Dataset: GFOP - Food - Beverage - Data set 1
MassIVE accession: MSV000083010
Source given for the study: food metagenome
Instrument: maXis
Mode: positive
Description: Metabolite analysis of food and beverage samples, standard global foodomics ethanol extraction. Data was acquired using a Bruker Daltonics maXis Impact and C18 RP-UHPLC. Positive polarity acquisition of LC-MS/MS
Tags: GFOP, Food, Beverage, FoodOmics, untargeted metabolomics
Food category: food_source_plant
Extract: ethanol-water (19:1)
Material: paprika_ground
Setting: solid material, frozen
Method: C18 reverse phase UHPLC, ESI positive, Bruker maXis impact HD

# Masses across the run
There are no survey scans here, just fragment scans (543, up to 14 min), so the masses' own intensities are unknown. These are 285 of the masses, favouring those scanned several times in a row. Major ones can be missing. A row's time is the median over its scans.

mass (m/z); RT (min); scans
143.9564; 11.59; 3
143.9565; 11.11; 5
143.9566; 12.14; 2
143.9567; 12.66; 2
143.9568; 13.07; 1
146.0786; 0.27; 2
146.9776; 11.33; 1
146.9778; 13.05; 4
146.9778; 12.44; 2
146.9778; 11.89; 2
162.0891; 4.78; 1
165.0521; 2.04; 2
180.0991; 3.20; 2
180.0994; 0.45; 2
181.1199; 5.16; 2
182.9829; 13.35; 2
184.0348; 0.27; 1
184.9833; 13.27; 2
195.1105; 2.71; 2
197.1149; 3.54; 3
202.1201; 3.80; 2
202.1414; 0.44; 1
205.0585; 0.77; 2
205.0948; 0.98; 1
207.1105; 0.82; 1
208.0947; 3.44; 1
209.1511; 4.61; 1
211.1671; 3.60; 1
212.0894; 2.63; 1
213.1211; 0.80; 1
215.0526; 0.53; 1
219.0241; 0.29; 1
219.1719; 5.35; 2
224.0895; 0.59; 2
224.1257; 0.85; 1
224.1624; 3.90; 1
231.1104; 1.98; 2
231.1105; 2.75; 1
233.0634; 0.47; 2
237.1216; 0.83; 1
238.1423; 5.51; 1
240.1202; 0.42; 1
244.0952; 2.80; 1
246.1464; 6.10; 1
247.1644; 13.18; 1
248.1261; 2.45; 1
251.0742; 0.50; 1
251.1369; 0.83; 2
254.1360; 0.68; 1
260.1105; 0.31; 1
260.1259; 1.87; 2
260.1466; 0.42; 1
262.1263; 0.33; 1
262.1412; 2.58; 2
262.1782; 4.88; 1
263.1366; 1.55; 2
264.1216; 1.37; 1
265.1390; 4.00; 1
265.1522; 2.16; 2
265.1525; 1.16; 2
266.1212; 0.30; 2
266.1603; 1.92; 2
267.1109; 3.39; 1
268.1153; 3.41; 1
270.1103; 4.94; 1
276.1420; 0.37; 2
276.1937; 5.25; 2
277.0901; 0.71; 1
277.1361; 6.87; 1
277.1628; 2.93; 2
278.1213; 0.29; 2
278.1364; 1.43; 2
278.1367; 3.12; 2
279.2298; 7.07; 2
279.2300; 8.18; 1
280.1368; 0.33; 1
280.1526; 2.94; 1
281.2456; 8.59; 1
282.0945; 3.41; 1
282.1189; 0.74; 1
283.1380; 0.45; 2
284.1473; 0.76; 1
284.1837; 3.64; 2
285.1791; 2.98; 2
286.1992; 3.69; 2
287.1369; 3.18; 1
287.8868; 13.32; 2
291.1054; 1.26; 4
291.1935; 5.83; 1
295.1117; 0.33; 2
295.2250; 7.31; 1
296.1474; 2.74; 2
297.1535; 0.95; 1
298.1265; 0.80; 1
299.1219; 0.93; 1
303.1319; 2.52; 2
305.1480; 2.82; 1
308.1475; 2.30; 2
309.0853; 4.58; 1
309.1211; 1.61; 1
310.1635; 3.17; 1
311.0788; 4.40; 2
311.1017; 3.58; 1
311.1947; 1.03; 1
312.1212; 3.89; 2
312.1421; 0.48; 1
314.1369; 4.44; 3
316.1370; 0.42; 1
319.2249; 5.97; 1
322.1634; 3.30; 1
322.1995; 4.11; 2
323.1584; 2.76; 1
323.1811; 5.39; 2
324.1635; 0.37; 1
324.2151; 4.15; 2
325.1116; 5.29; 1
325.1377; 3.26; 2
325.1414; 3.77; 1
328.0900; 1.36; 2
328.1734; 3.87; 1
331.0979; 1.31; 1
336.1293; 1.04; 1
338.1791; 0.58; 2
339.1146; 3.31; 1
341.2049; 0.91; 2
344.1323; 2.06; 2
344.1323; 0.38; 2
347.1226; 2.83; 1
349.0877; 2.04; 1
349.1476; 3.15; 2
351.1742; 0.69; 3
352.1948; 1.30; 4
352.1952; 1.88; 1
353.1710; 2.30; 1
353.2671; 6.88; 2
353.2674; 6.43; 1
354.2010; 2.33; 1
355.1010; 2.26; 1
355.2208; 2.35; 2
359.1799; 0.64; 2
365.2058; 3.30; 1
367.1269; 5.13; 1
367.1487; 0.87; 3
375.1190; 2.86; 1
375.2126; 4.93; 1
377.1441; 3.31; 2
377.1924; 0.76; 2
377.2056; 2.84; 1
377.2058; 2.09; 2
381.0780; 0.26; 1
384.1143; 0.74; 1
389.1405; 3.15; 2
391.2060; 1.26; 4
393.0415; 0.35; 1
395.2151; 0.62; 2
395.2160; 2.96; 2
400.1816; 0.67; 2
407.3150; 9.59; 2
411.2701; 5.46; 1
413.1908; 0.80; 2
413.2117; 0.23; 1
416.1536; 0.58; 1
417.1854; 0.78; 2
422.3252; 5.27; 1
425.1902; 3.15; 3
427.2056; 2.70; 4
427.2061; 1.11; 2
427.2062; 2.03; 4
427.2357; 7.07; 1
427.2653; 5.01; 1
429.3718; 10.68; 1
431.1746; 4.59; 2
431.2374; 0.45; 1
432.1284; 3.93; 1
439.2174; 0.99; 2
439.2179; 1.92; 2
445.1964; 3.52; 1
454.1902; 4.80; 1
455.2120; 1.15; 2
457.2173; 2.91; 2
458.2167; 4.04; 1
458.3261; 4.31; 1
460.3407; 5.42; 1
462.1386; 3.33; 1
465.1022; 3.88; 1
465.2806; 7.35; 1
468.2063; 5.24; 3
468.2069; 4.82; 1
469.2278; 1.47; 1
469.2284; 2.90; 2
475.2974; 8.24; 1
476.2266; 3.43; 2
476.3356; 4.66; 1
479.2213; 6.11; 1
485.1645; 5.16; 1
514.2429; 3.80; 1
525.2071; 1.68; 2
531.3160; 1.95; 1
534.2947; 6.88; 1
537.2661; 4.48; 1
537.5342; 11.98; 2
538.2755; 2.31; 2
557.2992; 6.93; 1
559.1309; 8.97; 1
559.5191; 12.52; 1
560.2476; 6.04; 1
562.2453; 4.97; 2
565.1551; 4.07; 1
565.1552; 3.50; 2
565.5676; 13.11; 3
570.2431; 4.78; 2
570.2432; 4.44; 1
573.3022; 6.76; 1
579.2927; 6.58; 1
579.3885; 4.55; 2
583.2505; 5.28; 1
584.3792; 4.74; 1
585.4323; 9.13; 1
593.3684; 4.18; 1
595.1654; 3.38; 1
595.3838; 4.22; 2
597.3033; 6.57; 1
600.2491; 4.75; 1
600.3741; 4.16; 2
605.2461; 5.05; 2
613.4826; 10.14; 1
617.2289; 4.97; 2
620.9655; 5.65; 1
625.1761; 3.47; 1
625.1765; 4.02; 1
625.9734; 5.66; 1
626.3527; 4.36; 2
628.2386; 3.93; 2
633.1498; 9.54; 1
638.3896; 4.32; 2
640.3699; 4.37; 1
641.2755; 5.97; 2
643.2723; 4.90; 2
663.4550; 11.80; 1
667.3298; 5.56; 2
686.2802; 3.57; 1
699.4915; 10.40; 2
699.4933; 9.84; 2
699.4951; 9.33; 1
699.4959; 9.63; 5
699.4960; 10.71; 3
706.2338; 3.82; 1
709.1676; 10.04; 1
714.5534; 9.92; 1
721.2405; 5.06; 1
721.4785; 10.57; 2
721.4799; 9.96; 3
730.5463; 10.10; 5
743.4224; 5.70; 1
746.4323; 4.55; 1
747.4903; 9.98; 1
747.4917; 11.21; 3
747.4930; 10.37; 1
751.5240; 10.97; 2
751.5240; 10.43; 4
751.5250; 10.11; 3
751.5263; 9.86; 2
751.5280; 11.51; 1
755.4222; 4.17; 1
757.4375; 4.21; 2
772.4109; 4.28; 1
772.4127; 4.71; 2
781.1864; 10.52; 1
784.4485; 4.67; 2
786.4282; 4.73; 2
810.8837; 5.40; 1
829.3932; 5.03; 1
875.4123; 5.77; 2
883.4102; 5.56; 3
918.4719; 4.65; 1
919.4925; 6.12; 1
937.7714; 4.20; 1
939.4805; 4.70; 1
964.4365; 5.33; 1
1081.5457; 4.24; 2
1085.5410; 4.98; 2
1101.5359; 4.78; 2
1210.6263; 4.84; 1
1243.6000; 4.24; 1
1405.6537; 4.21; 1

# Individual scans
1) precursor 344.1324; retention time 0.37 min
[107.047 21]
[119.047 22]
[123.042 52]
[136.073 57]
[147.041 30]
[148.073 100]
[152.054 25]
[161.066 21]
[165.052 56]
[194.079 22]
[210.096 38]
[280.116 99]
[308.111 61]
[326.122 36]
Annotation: [M+H]+ of C15H21NO8; probably N-Fructosyl tyrosine, O=C(O)C(Cc1ccc(O)cc1)NCC1(O)OC(CO)C(O)C1O or a near isomer. Class: Carboxylic acids and derivatives.
Peak assignments:
  326.122 = C15H20NO7+ (H2O lost)
  308.111 = C15H18NO6+ (2 H2O lost)
  280.116 = C14H18NO5+ (CH2O2 + H2O lost)
  210.096 = C7H16NO6+ (C8H6O2 lost)
  194.079 = C10H12NO3+ (C5H10O5 lost)
  165.052 = C9H9O3+ (C6H13NO5 lost)
  152.054 = C4H10NO5+ (C11H12O3 lost)
  148.073 = C9H10NO+ (C6H12O7 lost)
  147.041 = C9H7O2+ (C6H15NO6 lost)
  136.073 = C8H10NO+
  123.042 = C7H7O2+
  119.047 = C8H7O+
  107.047 = C7H7O+
Ranked candidates for C15H21NO8 [M+H]+:
  N-(1-deoxy-fructopyranos-1-yl)-tyrosine betaine, O=C(O)C(Cc1ccc(O)cc1)NCC1(O)OCC(O)C(O)C1O, p=16%
  N-Fructosyl tyrosine, O=C(O)C(Cc1ccc(O)cc1)NCC1(O)OC(CO)C(O)C1O, p=16%
  O=C(O)C(Cc1ccc(O)cc1)NCC(=O)C(O)C(O)C(O)CO, p=4%
  not listed, p=64%

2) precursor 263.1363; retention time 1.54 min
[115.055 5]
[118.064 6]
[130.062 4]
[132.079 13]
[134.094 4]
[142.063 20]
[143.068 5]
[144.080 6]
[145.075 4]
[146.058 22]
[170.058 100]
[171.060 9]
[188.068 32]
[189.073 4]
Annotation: [M+H]+ of C14H18N2O3; a weak lead is 2-(2-hydroxypropylamino)-3-(1H-indol-3-yl)propanoic acid, CC(O)CNC(Cc1c[nH]c2ccccc12)C(=O)O or something close to it.
Peak assignments:
  188.068 = C11H10NO2+ (C3H9NO lost)
  170.058 = C11H8NO+
  146.058 = C9H8NO+ (C5H11NO2 lost)
  145.075 = C9H9N2+ (C5H10O3 lost)
  144.080 = C10H10N+ (C4H9NO3 lost)
  142.063 = C10H8N+ (C4H11NO3 lost)
  132.079 = C9H10N+ (C5H9NO3 lost)
  118.064 = C8H8N+ (C6H11NO3 lost)
  115.055 = C9H7+ (C5H12N2O3 lost)

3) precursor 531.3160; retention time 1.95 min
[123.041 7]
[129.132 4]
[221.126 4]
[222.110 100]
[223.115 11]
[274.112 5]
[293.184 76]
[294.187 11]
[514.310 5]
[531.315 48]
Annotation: [M+H]+ of C28H42N4O6, probably Kukoamine A, O=C(CCc1ccc(O)c(O)c1)NCCCNCCCCNCCCNC(=O)CCc1ccc(O)c(O)c1. Class: Phenols.
Peak assignments:
  531.315 = C28H43N4O6+ (precursor)
  222.110 = C12H16NO3+ from *CCCNC(=O)CCc1ccc(O)c(O)c1
  221.126 = C12H17N2O2+
Ranked candidates for C28H42N4O6 [M+H]+:
  Kukoamine A, O=C(CCc1ccc(O)c(O)c1)NCCCNCCCCNCCCNC(=O)CCc1ccc(O)c(O)c1, p=82%
  Kukoamine B, NCCCN(CCCCNCCCNC(=O)CCc1ccc(O)c(O)c1)C(=O)CCc1ccc(O)c(O)c1, p=14%
  not listed, p=4%

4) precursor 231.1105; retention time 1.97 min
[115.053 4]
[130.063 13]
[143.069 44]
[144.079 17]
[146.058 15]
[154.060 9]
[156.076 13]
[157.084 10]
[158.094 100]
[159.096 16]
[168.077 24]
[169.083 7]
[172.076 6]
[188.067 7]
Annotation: Level 2: Tetrahydroharman-3-carboxylic acid | C13H14N2O2 | [M+H]+ | CC1NC(C(=O)O)Cc2c1[nH]c1ccccc21 Stereochemistry is not determined. Compound class: Alkaloids and derivatives / Harmala alkaloids.
Peak assignments:
  188.067 = C11H10NO2+ (C2H5N lost)
  168.077 = C12H10N+ (CH5NO2 lost)
  158.094 = C11H12N+ (C2H3NO2 lost)
  146.058 = C9H8NO+ (C4H7NO lost)
  144.079 = C10H10N+ (C3H5NO2 lost)
  130.063 = C9H8N+ indolylmethyl (quinolinium)

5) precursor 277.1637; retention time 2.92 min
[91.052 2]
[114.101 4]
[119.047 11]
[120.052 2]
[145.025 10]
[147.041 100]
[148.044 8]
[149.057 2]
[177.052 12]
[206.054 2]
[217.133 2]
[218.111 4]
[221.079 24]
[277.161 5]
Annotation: Tentative: Coumaroyl agmatine (C14H20N4O2, [M+H]+), NC(N)=NCCCCNC(=O)C=Cc1ccc(O)cc1, or a close isomer. Class: Phenylpropanoids and polyketides > Cinnamic acids and derivatives.
Peak assignments:
  277.161 = C14H21N4O2+ (precursor)
  217.133 = C13H17N2O+ (CH4N2O lost)
  114.101 = C5H12N3+ (C9H9NO2 lost)
  91.052 = C7H7+ (C7H14N4O2 lost)

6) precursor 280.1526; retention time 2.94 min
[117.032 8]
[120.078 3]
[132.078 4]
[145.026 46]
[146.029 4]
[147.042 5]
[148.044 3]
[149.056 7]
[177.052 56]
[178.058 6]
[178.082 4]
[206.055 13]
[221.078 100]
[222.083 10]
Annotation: [M]+ of C15H22NO4, probably Feruloylcholine, COc1cc(C=CC(=O)OCC[N+](C)(C)C)ccc1O. Class: Cinnamic acids and derivatives.
Peak assignments:
  221.078 = C12H13O4+ from *CCOC(=O)C=Cc1ccc(O)c(OC)c1
  177.052 = C10H9O3+ feruloyl acylium
  149.056 = C9H9O2+ from *C=Cc1ccc(O)c(OC)c1
  147.042 = C9H7O2+ coumaroyl acylium
  145.026 = C9H5O2+
  132.078 = C9H10N+ (C6H12O4 lost)
  117.032 = C8H5O+ (C7H17NO3 lost)
Ranked candidates for C15H22NO4 [M]+:
  Feruloylcholine, COc1cc(C=CC(=O)OCC[N+](C)(C)C)ccc1O, p=76%
  COc1ccc(C=CC(=O)OCC[N+](C)(C)C)cc1O, p=5%
  not listed, p=19%

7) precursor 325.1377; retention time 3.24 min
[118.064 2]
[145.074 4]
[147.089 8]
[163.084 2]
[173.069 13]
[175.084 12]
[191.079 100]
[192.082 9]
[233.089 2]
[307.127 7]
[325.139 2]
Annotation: [M+H]+ of C15H20N2O6, probably Quinoxalinedione + 2Methyl +, Cc1cc2[nH]c(=O)c(=O)n(CC(O)C(O)C(O)CO)c2cc1C. Class: Diazanaphthalenes.
Peak assignments:
  325.139 = C15H21N2O6+ (precursor)
  307.127 = C15H19N2O5+ (H2O lost)
  191.079 = C10H11N2O2+ from *n1c(=O)c(=O)[nH]c2cc(C)c(C)cc21
  175.084 = C10H11N2O+ (C5H10O5 lost)
  173.069 = C10H9N2O+ (C5H12O5 lost)
  147.089 = C9H11N2+ (C6H10O6 lost)
Ranked candidates for C15H20N2O6 [M+H]+:
  Quinoxalinedione + 2Methyl +, Cc1cc2[nH]c(=O)c(=O)n(CC(O)C(O)C(O)CO)c2cc1C, p=79%
  Cc1cc2[nH]c(=O)c(=O)[nH]c2c(CC(O)C(O)C(O)CO)c1C, p=5%
  not listed, p=16%

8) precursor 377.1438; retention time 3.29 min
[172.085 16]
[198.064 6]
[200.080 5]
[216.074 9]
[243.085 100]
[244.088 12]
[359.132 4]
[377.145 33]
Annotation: Neutral formula C17H20N4O6 ([M+H]+); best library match Riboflavin, SMILES Cc1cc2nc3c(O)nc(=O)nc-3n(CC(O)C(O)C(O)CO)c2cc1C. Belongs to Organoheterocyclic compounds > Pteridines and derivatives.
Peak assignments:
  377.145 = C17H21N4O6+ (precursor)
  359.132 = C17H19N4O5+ (H2O lost)
  200.080 = C11H10N3O+ (C6H11NO5 lost)
  198.064 = C11H8N3O+ (C6H13NO5 lost)
  172.085 = C10H10N3+

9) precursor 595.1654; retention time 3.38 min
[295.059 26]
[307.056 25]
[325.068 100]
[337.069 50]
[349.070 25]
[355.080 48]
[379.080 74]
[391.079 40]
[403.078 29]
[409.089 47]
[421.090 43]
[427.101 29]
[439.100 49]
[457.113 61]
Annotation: [M+H]+ of Vicenin 2 (C27H30O15); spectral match. c1cc(-c2cc(=O)c3c(O)c(C4OC(CO)C(O)C(O)C4O)c(O)c(C4OC(CO)C(O)C(O)C4O)c3o2)ccc1O Ambiguous: 5,7-dihydroxy-3-(4-hydroxyphenyl)-6,8-bis[3,4,5-trihydroxy-6-(hydroxymethyl)oxan-2-yl]chromen-4-one (O=c1c(-c2ccc(O)cc2)coc2c(C3OC(CO)C(O)C(O)C3O)c(O)c(C3OC(CO)C(O)C(O)C3O)c(O)c12) fits too. Compound class: Phenylpropanoids and polyketides > Flavonoids.
Peak assignments:
  439.100 = C16H23O14+ (C11H8O lost)
  421.090 = C16H21O13+ (C11H10O2 lost)
  409.089 = C15H21O13+ (C12H10O2 lost)
  403.078 = C16H19O12+ (C11H12O3 lost)
  391.079 = C15H19O12+
  379.080 = C14H19O12+
  349.070 = C13H17O11+
  337.069 = C19H13O6+
  325.068 = C18H13O6+
  307.056 = C18H11O5+
  295.059 = C17H11O5+

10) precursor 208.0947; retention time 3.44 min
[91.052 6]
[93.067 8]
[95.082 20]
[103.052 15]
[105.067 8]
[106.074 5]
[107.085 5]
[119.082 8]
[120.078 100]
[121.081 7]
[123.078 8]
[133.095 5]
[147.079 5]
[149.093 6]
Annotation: [M+H]+ of C11H13NO3, probably N-acetylphenylalanine, CC(=O)NC(Cc1ccccc1)C(=O)O. Class: Carboxylic acids and derivatives. This scan alone may not settle the call.
Peak assignments:
  147.079 = C10H11O+ (CH3NO2 lost)
  123.078 = C8H11O+ (C3H3NO2 lost)
  120.078 = C8H10N+ phenylalanine immonium
  119.082 = C9H11+ (C2H3NO3 lost)
  107.085 = C8H11+ (C3H3NO3 lost)
  103.052 = C8H7+ (C3H7NO3 lost)
  93.067 = C7H9+ from *Cc1ccccc1
  91.052 = C7H7+ benzyl/tropylium
Ranked candidates for C11H13NO3 [M+H]+:
  N-acetylphenylalanine, CC(=O)NC(Cc1ccccc1)C(=O)O, p=75%
  not listed, p=25%

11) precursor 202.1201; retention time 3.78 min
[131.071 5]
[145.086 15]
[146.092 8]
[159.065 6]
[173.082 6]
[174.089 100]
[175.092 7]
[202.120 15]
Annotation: [M+H]+ of C13H15NO; a weak lead is 6-ethoxy-2,4-dimethylquinoline, CCOc1ccc2nc(C)cc(C)c2c1 or something close to it. Class: Quinolines and derivatives.
Peak assignments:
  202.120 = C13H16NO+ (precursor)
  174.089 = C11H12NO+ (C2H4 lost)
Ranked candidates for C13H15NO [M+H]+:
  6-ethoxy-2,4-dimethylquinoline, CCOc1ccc2nc(C)cc(C)c2c1, p=46%
  not listed, p=54%

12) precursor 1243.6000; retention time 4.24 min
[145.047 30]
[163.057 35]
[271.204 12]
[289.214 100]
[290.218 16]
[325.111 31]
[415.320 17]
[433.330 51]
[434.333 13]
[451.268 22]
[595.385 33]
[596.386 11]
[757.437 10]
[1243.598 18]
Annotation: [M+H]+ of C57H94O29; a weak lead is CC1CCC2(OC1)OC1CC3C4CCC5CC(OC6OC(CO)C(O)C(OC7OC(CO)C(OC8OC(CO)C(O)C(OC9OC(CO)C(O)C(O)C9O)C8OC8OC(CO)C(O)C(O)C8O)C(O)C7O)C6O)C(O)CC5(C)C4CCC3(C)C1C2C or something close to it. Class: Steroids and steroid derivatives.
Peak assignments:
  451.268 = C25H39O7+
  433.330 = C27H45O4+
  415.320 = C27H43O3+
  325.111 = C12H21O10+
  289.214 = C19H29O2+
  271.204 = C19H27O+
  163.057 = C6H11O5+
  145.047 = C6H9O4+

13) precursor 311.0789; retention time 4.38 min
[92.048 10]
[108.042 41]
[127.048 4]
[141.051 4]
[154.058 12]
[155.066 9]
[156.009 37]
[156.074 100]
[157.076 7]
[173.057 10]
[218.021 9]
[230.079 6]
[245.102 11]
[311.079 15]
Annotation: [M+H]+ of C12H14N4O4S, probably Sulfadimethoxine, COc1cc(NS(=O)(=O)c2ccc(N)cc2)nc(OC)n1. Class: Benzene and substituted derivatives.
Peak assignments:
  311.079 = C12H15N4O4S+ (precursor)
  245.102 = C12H13N4O2+ (H2O2S lost)
  218.021 = C6H8N3O4S+ from *S(=O)(=O)Nc1cc(OC)nc(OC)n1
  156.074 = C6H10N3O2+ from *Nc1cc(OC)nc(OC)n1
  156.009 = C6H6NO2S+ from *S(=O)(=O)c1ccc(N)cc1
  154.058 = C6H8N3O2+ from *Nc1cc(OC)nc(OC)n1
  127.048 = C5H7N2O2+ (C7H8N2O2S lost)
  92.048 = C6H6N+ from *c1ccc(N)cc1
Ranked candidates for C12H14N4O4S [M+H]+:
  Sulfadimethoxine, COc1cc(NS(=O)(=O)c2ccc(N)cc2)nc(OC)n1, p=79%
  sulphamoprine, COc1cc(OC)nc(NS(=O)(=O)c2ccc(N)cc2)n1, p=9%
  Sulfadoxine, COc1ncnc(NS(=O)(=O)c2ccc(N)cc2)c1OC, p=5%
  not listed, p=7%

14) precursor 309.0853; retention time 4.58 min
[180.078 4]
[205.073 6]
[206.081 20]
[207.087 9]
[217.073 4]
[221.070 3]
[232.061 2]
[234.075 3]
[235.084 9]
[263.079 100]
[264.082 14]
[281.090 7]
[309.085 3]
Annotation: [M+H]+ of C17H12N2O4, probably Flazin, O=C(O)c1cc2c([nH]c3ccccc32)c(-c2ccc(CO)o2)n1. Class: Harmala alkaloids.
Peak assignments:
  309.085 = C17H13N2O4+ (precursor)
  281.090 = C16H13N2O3+ (CO lost)
  263.079 = C16H11N2O2+ (CH2O2 lost)
  235.084 = C15H11N2O+ (C2H2O3 lost)
  205.073 = C14H9N2+ (C3H4O4 lost)
  180.078 = C13H10N+ (C4H3NO4 lost)
Ranked candidates for C17H12N2O4 [M+H]+:
  Flazin, O=C(O)c1cc2c([nH]c3ccccc32)c(-c2ccc(CO)o2)n1, p=81%
  not listed, p=19%

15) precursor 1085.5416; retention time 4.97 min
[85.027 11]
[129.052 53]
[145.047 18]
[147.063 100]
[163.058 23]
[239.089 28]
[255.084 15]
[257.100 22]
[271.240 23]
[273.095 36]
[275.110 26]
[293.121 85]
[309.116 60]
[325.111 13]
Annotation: [M+H]+ of Capsianoside ii (C50H84O25); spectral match. C=CC(C)(CCC=C(C)CCC=C(C)CCC=C(C)COC1OC(C)C(O)C(OC2OC(COC3OC(C)C(O)C(O)C3O)C(O)C(O)C2O)C1O)OC1OC(CO)C(O)C(O)C1OC1OC(CO)C(O)C(O)C1O Regioisomers cannot be ruled out by MS2. Class: Prenol lipids.
Peak assignments:
  325.111 = C12H21O10+
  309.116 = C12H21O9+
  293.121 = C12H21O8+
  275.110 = C12H19O7+
  273.095 = C12H17O7+
  271.240 = C20H31+
  257.100 = C12H17O6+
  255.084 = C12H15O6+
  239.089 = C12H15O5+
  163.058 = C6H11O5+
  147.063 = C6H11O4+
  145.047 = C6H9O4+
  129.052 = C6H9O3+
  85.027 = C4H5O2+

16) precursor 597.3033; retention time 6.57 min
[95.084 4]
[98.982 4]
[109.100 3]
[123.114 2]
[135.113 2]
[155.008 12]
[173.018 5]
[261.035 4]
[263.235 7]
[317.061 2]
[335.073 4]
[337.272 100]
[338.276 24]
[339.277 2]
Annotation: Tentatively the lipid LPI 18:2 (C27H49O12P, [M+H]+).
Peak assignments:
  337.272 = C21H37O3+
  335.073 = C9H20O11P+
  263.235 = C18H31O+
  173.018 = C3H10O6P+
  155.008 = C3H8O5P+
  98.982 = H4O4P+

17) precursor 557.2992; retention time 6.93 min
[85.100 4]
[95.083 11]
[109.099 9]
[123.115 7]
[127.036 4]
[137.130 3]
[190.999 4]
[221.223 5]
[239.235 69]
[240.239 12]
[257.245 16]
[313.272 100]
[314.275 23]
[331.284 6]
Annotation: Tentatively the lipid SQMG 16:0 (C25H48O11S, [M+H]+).
Peak assignments:
  331.284 = C19H39O4+
  313.272 = C19H37O3+
  257.245 = C16H33O2+
  239.235 = C16H31O+
  221.223 = C16H29+
  127.036 = C6H7O3+
  123.115 = C9H15+
  109.099 = C8H13+
  95.083 = C7H11+

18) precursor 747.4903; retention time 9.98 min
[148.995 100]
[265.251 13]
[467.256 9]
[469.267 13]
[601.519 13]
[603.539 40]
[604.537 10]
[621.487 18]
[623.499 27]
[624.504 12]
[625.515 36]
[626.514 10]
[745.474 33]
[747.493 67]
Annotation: [M+Na]+ of C41H73O8P; probably CCCCCC=CCC=CCCCCCCCC(=O)OCC(COP(=O)(O)OCC)OC(=O)CCCCCCCC=CCC=CCCCCC or a near isomer. This scan alone may not settle the call.
Peak assignments:
  747.493 = C41H73NaO8P+ (precursor)
  625.515 = C39H70NaO4+ (C2H3O4P lost)
  623.499 = C39H68NaO4+ (C2H5O4P lost)
  601.519 = C39H69O4+ (C2H4NaO4P lost)
  265.251 = C18H33O+
  148.995 = C2H7NaO4P+
Ranked candidates for C41H73O8P [M+Na]+:
  CCCCCC=CCC=CCCCCCCCC(=O)OCC(COP(=O)(O)OCC)OC(=O)CCCCCCCC=CCC=CCCCCC, p=34%
  CCCCCC=CCC=CCC=CCC=CCCCC(=O)OC(COC(=O)CCCCCCCCCCCCCCC)COP(=O)(O)OCC, p=7%
  CCCCC=CCC=CCCCCCCCC(=O)OCC(COP(=O)(O)OCC)OC(=O)CCCCCCCC=CCC=CCCCCCC, p=3%
  not listed, p=56%

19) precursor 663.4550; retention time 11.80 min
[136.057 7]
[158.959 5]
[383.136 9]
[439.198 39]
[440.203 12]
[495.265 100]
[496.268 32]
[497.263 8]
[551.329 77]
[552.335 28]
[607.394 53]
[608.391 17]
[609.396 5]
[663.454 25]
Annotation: Level 2: Tris(2,4-di-tert-butylphenyl)phosphate | C42H63O4P | [M+H]+ | CC(C)(C)c1ccc(OP(=O)(Oc2ccc(C(C)(C)C)cc2C(C)(C)C)Oc2ccc(C(C)(C)C)cc2C(C)(C)C)c(C(C)(C)C)c1. (Organic phosphoric acids and derivatives).
Peak assignments:
  663.454 = C42H64O4P+ (precursor)
  495.265 = C30H40O4P+ (C12H24 lost)
  383.136 = C22H24O4P+

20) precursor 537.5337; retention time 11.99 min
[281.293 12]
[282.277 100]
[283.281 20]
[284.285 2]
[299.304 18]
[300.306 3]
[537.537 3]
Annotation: [M+H]+ of C34H68N2O2; a weak lead is N-[2-(hexadecanoylamino)ethyl]hexadecanamide, CCCCCCCCCCCCCCCC(=O)NCCNC(=O)CCCCCCCCCCCCCCC or something close to it. Class: Fatty Acyls.
Peak assignments:
  299.304 = C18H39N2O+
  282.277 = C18H36NO+
  281.293 = C18H37N2+

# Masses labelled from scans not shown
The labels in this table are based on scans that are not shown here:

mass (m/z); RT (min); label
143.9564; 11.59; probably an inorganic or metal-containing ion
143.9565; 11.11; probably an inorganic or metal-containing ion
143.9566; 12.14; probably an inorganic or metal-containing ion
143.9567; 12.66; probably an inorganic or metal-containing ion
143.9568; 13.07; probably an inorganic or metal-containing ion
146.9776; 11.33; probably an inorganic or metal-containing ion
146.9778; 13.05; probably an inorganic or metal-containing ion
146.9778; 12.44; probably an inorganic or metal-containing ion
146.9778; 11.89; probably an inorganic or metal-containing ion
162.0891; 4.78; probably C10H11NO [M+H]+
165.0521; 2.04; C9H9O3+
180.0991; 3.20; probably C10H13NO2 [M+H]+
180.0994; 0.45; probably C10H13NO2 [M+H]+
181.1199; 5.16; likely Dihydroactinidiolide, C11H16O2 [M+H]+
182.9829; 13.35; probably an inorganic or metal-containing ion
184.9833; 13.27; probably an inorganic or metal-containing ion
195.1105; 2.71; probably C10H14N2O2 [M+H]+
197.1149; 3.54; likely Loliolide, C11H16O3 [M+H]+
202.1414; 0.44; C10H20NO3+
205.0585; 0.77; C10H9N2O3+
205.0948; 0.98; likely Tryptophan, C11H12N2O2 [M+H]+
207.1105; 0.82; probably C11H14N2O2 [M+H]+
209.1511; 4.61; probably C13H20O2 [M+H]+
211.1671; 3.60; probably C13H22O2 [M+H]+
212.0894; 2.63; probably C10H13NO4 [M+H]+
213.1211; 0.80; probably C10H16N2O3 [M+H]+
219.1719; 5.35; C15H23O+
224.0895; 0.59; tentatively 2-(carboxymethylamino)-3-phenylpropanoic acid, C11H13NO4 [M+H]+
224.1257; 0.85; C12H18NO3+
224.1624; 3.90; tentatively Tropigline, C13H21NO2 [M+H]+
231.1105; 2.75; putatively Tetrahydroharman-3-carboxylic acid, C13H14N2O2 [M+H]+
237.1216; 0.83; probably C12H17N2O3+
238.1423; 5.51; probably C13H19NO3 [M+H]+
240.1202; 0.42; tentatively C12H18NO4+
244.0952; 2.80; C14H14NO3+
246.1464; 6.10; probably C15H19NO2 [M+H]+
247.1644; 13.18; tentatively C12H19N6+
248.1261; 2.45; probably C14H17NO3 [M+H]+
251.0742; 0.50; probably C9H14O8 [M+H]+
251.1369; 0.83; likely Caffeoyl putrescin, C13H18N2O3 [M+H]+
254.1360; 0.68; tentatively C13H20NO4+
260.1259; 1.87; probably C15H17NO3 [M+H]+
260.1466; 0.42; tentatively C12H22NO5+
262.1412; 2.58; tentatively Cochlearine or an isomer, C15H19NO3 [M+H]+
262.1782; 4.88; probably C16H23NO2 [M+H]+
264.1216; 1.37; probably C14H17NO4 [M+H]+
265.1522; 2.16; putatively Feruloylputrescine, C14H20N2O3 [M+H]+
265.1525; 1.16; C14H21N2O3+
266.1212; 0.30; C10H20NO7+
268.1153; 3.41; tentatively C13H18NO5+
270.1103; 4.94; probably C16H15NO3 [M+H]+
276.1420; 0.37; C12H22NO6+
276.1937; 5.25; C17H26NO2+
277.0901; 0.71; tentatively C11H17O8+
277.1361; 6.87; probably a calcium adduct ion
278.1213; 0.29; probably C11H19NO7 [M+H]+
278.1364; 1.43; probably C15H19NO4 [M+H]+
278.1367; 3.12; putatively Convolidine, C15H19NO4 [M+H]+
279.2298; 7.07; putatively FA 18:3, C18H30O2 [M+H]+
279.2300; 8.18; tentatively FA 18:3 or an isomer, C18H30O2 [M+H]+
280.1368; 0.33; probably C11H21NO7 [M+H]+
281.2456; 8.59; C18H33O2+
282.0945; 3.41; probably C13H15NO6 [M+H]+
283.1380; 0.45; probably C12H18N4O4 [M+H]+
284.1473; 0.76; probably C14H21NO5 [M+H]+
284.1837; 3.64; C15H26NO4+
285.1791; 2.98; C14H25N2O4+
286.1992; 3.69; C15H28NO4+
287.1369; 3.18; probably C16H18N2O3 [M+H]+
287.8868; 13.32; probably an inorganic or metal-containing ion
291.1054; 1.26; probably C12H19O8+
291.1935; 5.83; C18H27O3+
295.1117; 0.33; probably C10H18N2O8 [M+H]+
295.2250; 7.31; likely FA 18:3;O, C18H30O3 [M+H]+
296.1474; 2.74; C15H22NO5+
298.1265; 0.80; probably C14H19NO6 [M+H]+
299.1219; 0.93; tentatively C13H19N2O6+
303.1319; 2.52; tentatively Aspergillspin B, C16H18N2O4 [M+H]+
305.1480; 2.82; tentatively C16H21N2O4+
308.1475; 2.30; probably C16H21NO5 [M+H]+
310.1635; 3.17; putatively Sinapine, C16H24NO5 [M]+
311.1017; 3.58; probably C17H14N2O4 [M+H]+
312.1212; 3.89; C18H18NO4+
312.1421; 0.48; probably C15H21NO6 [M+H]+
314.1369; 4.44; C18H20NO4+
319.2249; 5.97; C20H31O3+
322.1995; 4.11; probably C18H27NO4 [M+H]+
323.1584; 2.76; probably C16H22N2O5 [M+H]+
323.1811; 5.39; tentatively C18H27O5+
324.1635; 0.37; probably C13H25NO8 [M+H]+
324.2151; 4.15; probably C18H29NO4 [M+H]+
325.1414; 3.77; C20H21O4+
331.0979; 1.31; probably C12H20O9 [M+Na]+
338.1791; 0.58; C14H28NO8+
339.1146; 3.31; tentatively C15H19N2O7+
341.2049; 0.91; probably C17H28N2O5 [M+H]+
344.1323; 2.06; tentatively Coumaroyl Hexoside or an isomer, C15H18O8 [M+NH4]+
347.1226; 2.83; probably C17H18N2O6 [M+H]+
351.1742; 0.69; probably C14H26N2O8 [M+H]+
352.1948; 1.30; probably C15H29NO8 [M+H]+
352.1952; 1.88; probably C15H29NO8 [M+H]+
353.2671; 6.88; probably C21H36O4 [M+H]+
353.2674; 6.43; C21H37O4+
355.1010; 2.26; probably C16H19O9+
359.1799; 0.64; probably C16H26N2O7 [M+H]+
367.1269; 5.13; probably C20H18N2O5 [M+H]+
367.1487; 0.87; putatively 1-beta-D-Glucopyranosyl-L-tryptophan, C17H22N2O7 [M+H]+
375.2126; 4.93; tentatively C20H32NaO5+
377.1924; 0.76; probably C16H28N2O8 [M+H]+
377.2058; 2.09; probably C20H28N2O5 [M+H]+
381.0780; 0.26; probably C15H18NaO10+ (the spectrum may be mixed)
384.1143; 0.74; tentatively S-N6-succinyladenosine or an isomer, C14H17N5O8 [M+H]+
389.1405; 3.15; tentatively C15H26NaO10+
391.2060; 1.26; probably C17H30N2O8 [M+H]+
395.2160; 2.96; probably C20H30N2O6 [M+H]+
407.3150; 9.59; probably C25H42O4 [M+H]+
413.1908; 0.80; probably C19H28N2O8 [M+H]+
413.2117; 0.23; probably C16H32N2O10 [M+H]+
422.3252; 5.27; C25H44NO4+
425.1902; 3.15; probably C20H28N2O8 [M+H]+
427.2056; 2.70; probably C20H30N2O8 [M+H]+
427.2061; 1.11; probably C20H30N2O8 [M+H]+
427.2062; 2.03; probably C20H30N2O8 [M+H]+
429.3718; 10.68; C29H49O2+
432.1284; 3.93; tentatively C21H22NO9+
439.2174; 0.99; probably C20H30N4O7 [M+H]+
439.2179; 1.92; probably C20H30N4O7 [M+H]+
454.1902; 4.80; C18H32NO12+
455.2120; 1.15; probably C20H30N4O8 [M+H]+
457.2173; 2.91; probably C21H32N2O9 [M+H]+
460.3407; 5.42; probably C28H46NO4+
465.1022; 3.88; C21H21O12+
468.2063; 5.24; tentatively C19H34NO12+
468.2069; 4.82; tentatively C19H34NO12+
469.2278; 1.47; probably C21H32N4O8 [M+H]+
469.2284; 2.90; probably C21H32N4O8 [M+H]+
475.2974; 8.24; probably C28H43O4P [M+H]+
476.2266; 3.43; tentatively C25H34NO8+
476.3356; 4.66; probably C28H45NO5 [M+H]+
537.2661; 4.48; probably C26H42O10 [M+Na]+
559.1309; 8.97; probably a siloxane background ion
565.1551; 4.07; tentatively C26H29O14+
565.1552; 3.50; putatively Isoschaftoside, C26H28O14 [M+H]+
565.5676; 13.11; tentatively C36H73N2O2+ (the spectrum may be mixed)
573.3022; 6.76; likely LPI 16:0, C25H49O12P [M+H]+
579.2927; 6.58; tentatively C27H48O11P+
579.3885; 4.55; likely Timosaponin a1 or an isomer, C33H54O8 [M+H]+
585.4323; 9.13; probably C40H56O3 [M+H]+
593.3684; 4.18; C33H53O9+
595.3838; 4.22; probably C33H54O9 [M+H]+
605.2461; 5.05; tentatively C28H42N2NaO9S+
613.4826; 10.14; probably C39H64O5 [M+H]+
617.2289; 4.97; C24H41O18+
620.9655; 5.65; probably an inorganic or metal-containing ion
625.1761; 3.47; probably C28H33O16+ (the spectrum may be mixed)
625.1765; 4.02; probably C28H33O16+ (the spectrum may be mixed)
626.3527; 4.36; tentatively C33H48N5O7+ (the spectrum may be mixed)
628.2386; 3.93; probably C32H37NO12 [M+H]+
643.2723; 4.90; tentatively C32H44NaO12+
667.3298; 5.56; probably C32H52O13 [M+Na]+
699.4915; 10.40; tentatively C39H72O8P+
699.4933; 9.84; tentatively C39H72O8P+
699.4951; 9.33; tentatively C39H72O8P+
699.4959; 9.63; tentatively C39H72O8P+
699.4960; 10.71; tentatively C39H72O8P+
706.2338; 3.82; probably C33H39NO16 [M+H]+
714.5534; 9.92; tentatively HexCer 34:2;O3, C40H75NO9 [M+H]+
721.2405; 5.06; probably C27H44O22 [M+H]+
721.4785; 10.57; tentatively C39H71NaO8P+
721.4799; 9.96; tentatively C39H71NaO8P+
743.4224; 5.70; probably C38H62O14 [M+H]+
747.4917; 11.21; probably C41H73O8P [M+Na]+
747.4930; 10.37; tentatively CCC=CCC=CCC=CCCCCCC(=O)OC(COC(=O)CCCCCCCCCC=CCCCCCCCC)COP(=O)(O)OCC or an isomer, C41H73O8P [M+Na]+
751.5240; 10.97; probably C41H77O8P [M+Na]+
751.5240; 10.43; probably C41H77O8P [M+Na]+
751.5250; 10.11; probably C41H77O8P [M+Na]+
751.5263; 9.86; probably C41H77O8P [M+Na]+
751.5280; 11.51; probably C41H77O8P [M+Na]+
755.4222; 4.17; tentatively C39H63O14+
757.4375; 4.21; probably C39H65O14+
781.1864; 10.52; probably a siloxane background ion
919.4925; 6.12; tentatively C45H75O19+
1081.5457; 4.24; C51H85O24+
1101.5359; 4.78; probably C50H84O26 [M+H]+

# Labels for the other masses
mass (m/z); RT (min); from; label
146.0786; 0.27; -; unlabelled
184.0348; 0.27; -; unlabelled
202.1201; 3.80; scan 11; tentatively 6-ethoxy-2,4-dimethylquinoline or an isomer, C13H15NO [M+H]+
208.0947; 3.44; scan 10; likely N-acetylphenylalanine, C11H13NO3 [M+H]+
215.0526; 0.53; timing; probably [M+H-2H2O]+ of the molecule that gives 251.0742 (C9H14O8)
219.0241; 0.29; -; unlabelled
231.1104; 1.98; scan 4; putatively Tetrahydroharman-3-carboxylic acid, C13H14N2O2 [M+H]+
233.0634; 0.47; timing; probably [M+H-H2O]+ of the molecule that gives 251.0742 (C9H14O8)
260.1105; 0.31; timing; probably [M+H-H2O]+ of the molecule that gives 278.1213 (C11H19NO7)
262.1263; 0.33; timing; probably [M+H-H2O]+ of the molecule that gives 280.1368 (C11H21NO7)
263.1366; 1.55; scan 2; tentatively 2-(2-hydroxypropylamino)-3-(1H-indol-3-yl)propanoic acid or an isomer, C14H18N2O3 [M+H]+
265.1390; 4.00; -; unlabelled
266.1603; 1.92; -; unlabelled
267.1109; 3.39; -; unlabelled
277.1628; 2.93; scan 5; tentatively Coumaroyl agmatine or an isomer, C14H20N4O2 [M+H]+
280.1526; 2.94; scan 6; likely Feruloylcholine, C15H22NO4 [M]+
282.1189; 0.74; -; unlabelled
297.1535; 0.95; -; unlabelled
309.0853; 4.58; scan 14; likely Flazin, C17H12N2O4 [M+H]+
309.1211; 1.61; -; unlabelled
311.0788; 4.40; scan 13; likely Sulfadimethoxine, C12H14N4O4S [M+H]+, often an added standard
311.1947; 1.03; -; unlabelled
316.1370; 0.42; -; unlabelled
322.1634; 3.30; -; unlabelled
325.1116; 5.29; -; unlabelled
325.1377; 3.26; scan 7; likely Quinoxalinedione + 2Methyl +, C15H20N2O6 [M+H]+
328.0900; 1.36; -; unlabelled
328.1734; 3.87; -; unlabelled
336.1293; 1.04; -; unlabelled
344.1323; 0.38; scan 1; likely N-Fructosyl tyrosine or an isomer, C15H21NO8 [M+H]+
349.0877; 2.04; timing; probably [M+Na]+ of the molecule that gives 344.1323 (tentatively Coumaroyl Hexoside or an isomer)
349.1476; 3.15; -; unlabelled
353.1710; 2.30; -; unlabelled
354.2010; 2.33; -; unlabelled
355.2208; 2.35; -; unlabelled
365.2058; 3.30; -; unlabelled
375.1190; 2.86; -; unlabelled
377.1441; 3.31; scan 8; putatively Riboflavin, C17H20N4O6 [M+H]+
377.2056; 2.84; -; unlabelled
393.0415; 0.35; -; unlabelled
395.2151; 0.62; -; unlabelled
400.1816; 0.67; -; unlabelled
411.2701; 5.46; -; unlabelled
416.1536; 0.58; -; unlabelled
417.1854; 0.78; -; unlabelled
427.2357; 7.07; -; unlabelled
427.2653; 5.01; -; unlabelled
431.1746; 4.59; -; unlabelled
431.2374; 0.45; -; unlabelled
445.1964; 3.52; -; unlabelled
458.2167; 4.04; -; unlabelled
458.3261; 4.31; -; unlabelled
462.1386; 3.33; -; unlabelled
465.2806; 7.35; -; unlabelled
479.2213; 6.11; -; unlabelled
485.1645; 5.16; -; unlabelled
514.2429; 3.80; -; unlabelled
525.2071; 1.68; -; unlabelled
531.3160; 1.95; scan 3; likely Kukoamine A, C28H42N4O6 [M+H]+
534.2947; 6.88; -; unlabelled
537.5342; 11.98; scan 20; tentatively N-[2-(hexadecanoylamino)ethyl]hexadecanamide or an isomer, C34H68N2O2 [M+H]+, usually a lab contaminant
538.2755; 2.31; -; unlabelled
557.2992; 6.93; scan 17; tentatively SQMG 16:0, C25H48O11S [M+H]+
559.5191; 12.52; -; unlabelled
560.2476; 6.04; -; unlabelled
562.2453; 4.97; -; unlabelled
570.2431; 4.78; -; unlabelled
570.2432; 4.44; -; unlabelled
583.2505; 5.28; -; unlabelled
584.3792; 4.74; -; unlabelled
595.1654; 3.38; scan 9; putatively Vicenin 2 or an isomer, C27H30O15 [M+H]+
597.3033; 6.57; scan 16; tentatively LPI 18:2, C27H49O12P [M+H]+
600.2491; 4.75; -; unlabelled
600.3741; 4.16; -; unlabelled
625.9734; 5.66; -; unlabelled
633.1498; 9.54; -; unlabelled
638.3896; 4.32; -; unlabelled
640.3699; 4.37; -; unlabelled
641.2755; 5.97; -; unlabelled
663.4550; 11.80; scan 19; putatively Tris(2,4-di-tert-butylphenyl)phosphate, C42H63O4P [M+H]+, usually a lab contaminant
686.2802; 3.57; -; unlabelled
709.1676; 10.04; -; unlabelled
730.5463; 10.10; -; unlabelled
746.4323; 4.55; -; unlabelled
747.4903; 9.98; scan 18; likely CCCCCC=CCC=CCCCCCCCC(=O)OCC(COP(=O)(O)OCC)OC(=O)CCCCCCCC=CCC=CCCCCC or an isomer, C41H73O8P [M+Na]+
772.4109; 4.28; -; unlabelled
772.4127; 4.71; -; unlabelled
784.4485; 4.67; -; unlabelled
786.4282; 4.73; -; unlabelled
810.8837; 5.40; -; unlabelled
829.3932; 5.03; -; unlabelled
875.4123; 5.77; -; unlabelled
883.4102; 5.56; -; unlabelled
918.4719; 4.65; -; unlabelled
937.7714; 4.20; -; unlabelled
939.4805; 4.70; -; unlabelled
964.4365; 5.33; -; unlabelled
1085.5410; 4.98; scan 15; putatively Capsianoside ii or an isomer, C50H84O25 [M+H]+
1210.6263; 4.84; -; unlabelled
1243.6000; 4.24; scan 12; tentatively CC1CCC2(OC1)OC1CC3C4CCC5CC(OC6OC(CO)C(O)C(OC7OC(CO)C(OC8OC(CO)C(O)C(OC9OC(CO)C(O)C(O)C9O)C8OC8OC(CO)C(O)C(O)C8O)C(O)C7O)C6O)C(O)CC5(C)C4CCC3(C)C1C2C or an isomer, C57H94O29 [M+H]+
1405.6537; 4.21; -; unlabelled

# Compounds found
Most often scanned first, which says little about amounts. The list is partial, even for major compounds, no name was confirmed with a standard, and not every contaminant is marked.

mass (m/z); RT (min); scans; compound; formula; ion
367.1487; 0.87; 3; putatively 1-beta-D-Glucopyranosyl-L-tryptophan; C17H22N2O7; [M+H]+
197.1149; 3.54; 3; likely Loliolide; C11H16O3; [M+H]+
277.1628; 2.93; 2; tentatively Coumaroyl agmatine or an isomer; C14H20N4O2; [M+H]+
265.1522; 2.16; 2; putatively Feruloylputrescine; C14H20N2O3; [M+H]+
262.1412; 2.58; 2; tentatively Cochlearine or an isomer; C15H19NO3; [M+H]+
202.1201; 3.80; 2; tentatively 6-ethoxy-2,4-dimethylquinoline or an isomer; C13H15NO; [M+H]+
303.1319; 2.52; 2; tentatively Aspergillspin B; C16H18N2O4; [M+H]+
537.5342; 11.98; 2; tentatively N-[2-(hexadecanoylamino)ethyl]hexadecanamide or an isomer, usually a lab contaminant; C34H68N2O2; [M+H]+
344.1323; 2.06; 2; tentatively Coumaroyl Hexoside or an isomer; C15H18O8; [M+NH4]+
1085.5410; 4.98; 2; putatively Capsianoside ii or an isomer; C50H84O25; [M+H]+
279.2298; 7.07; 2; putatively FA 18:3; C18H30O2; [M+H]+
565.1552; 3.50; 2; putatively Isoschaftoside; C26H28O14; [M+H]+
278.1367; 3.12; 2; putatively Convolidine; C15H19NO4; [M+H]+
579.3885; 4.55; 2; likely Timosaponin a1 or an isomer; C33H54O8; [M+H]+
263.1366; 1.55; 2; tentatively 2-(2-hydroxypropylamino)-3-(1H-indol-3-yl)propanoic acid or an isomer; C14H18N2O3; [M+H]+
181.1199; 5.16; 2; likely Dihydroactinidiolide; C11H16O2; [M+H]+
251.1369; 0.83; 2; likely Caffeoyl putrescin; C13H18N2O3; [M+H]+
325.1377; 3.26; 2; likely Quinoxalinedione + 2Methyl +; C15H20N2O6; [M+H]+
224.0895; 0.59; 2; tentatively 2-(carboxymethylamino)-3-phenylpropanoic acid; C11H13NO4; [M+H]+
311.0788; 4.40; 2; likely Sulfadimethoxine, often an added standard; C12H14N4O4S; [M+H]+
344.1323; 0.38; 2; likely N-Fructosyl tyrosine or an isomer; C15H21NO8; [M+H]+
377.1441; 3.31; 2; putatively Riboflavin; C17H20N4O6; [M+H]+
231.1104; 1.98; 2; putatively Tetrahydroharman-3-carboxylic acid; C13H14N2O2; [M+H]+
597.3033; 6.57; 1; tentatively LPI 18:2; C27H49O12P; [M+H]+
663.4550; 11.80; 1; putatively Tris(2,4-di-tert-butylphenyl)phosphate, usually a lab contaminant; C42H63O4P; [M+H]+
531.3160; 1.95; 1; likely Kukoamine A; C28H42N4O6; [M+H]+
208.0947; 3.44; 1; likely N-acetylphenylalanine; C11H13NO3; [M+H]+
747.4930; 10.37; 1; tentatively CCC=CCC=CCC=CCCCCCC(=O)OC(COC(=O)CCCCCCCCCC=CCCCCCCCC)COP(=O)(O)OCC or an isomer; C41H73O8P; [M+Na]+
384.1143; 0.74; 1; tentatively S-N6-succinyladenosine or an isomer; C14H17N5O8; [M+H]+
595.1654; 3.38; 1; putatively Vicenin 2 or an isomer; C27H30O15; [M+H]+
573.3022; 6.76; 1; likely LPI 16:0; C25H49O12P; [M+H]+
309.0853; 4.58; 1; likely Flazin; C17H12N2O4; [M+H]+
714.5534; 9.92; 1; tentatively HexCer 34:2;O3; C40H75NO9; [M+H]+
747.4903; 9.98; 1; likely CCCCCC=CCC=CCCCCCCCC(=O)OCC(COP(=O)(O)OCC)OC(=O)CCCCCCCC=CCC=CCCCCC or an isomer; C41H73O8P; [M+Na]+
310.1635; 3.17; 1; putatively Sinapine; C16H24NO5; [M]+
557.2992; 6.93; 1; tentatively SQMG 16:0; C25H48O11S; [M+H]+
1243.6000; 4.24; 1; tentatively CC1CCC2(OC1)OC1CC3C4CCC5CC(OC6OC(CO)C(O)C(OC7OC(CO)C(OC8OC(CO)C(O)C(OC9OC(CO)C(O)C(O)C9O)C8OC8OC(CO)C(O)C(O)C8O)C(O)C7O)C6O)C(O)CC5(C)C4CCC3(C)C1C2C or an isomer; C57H94O29; [M+H]+
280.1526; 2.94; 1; likely Feruloylcholine; C15H22NO4; [M]+
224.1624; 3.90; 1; tentatively Tropigline; C13H21NO2; [M+H]+
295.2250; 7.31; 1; likely FA 18:3;O; C18H30O3; [M+H]+
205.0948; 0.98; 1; likely Tryptophan; C11H12N2O2; [M+H]+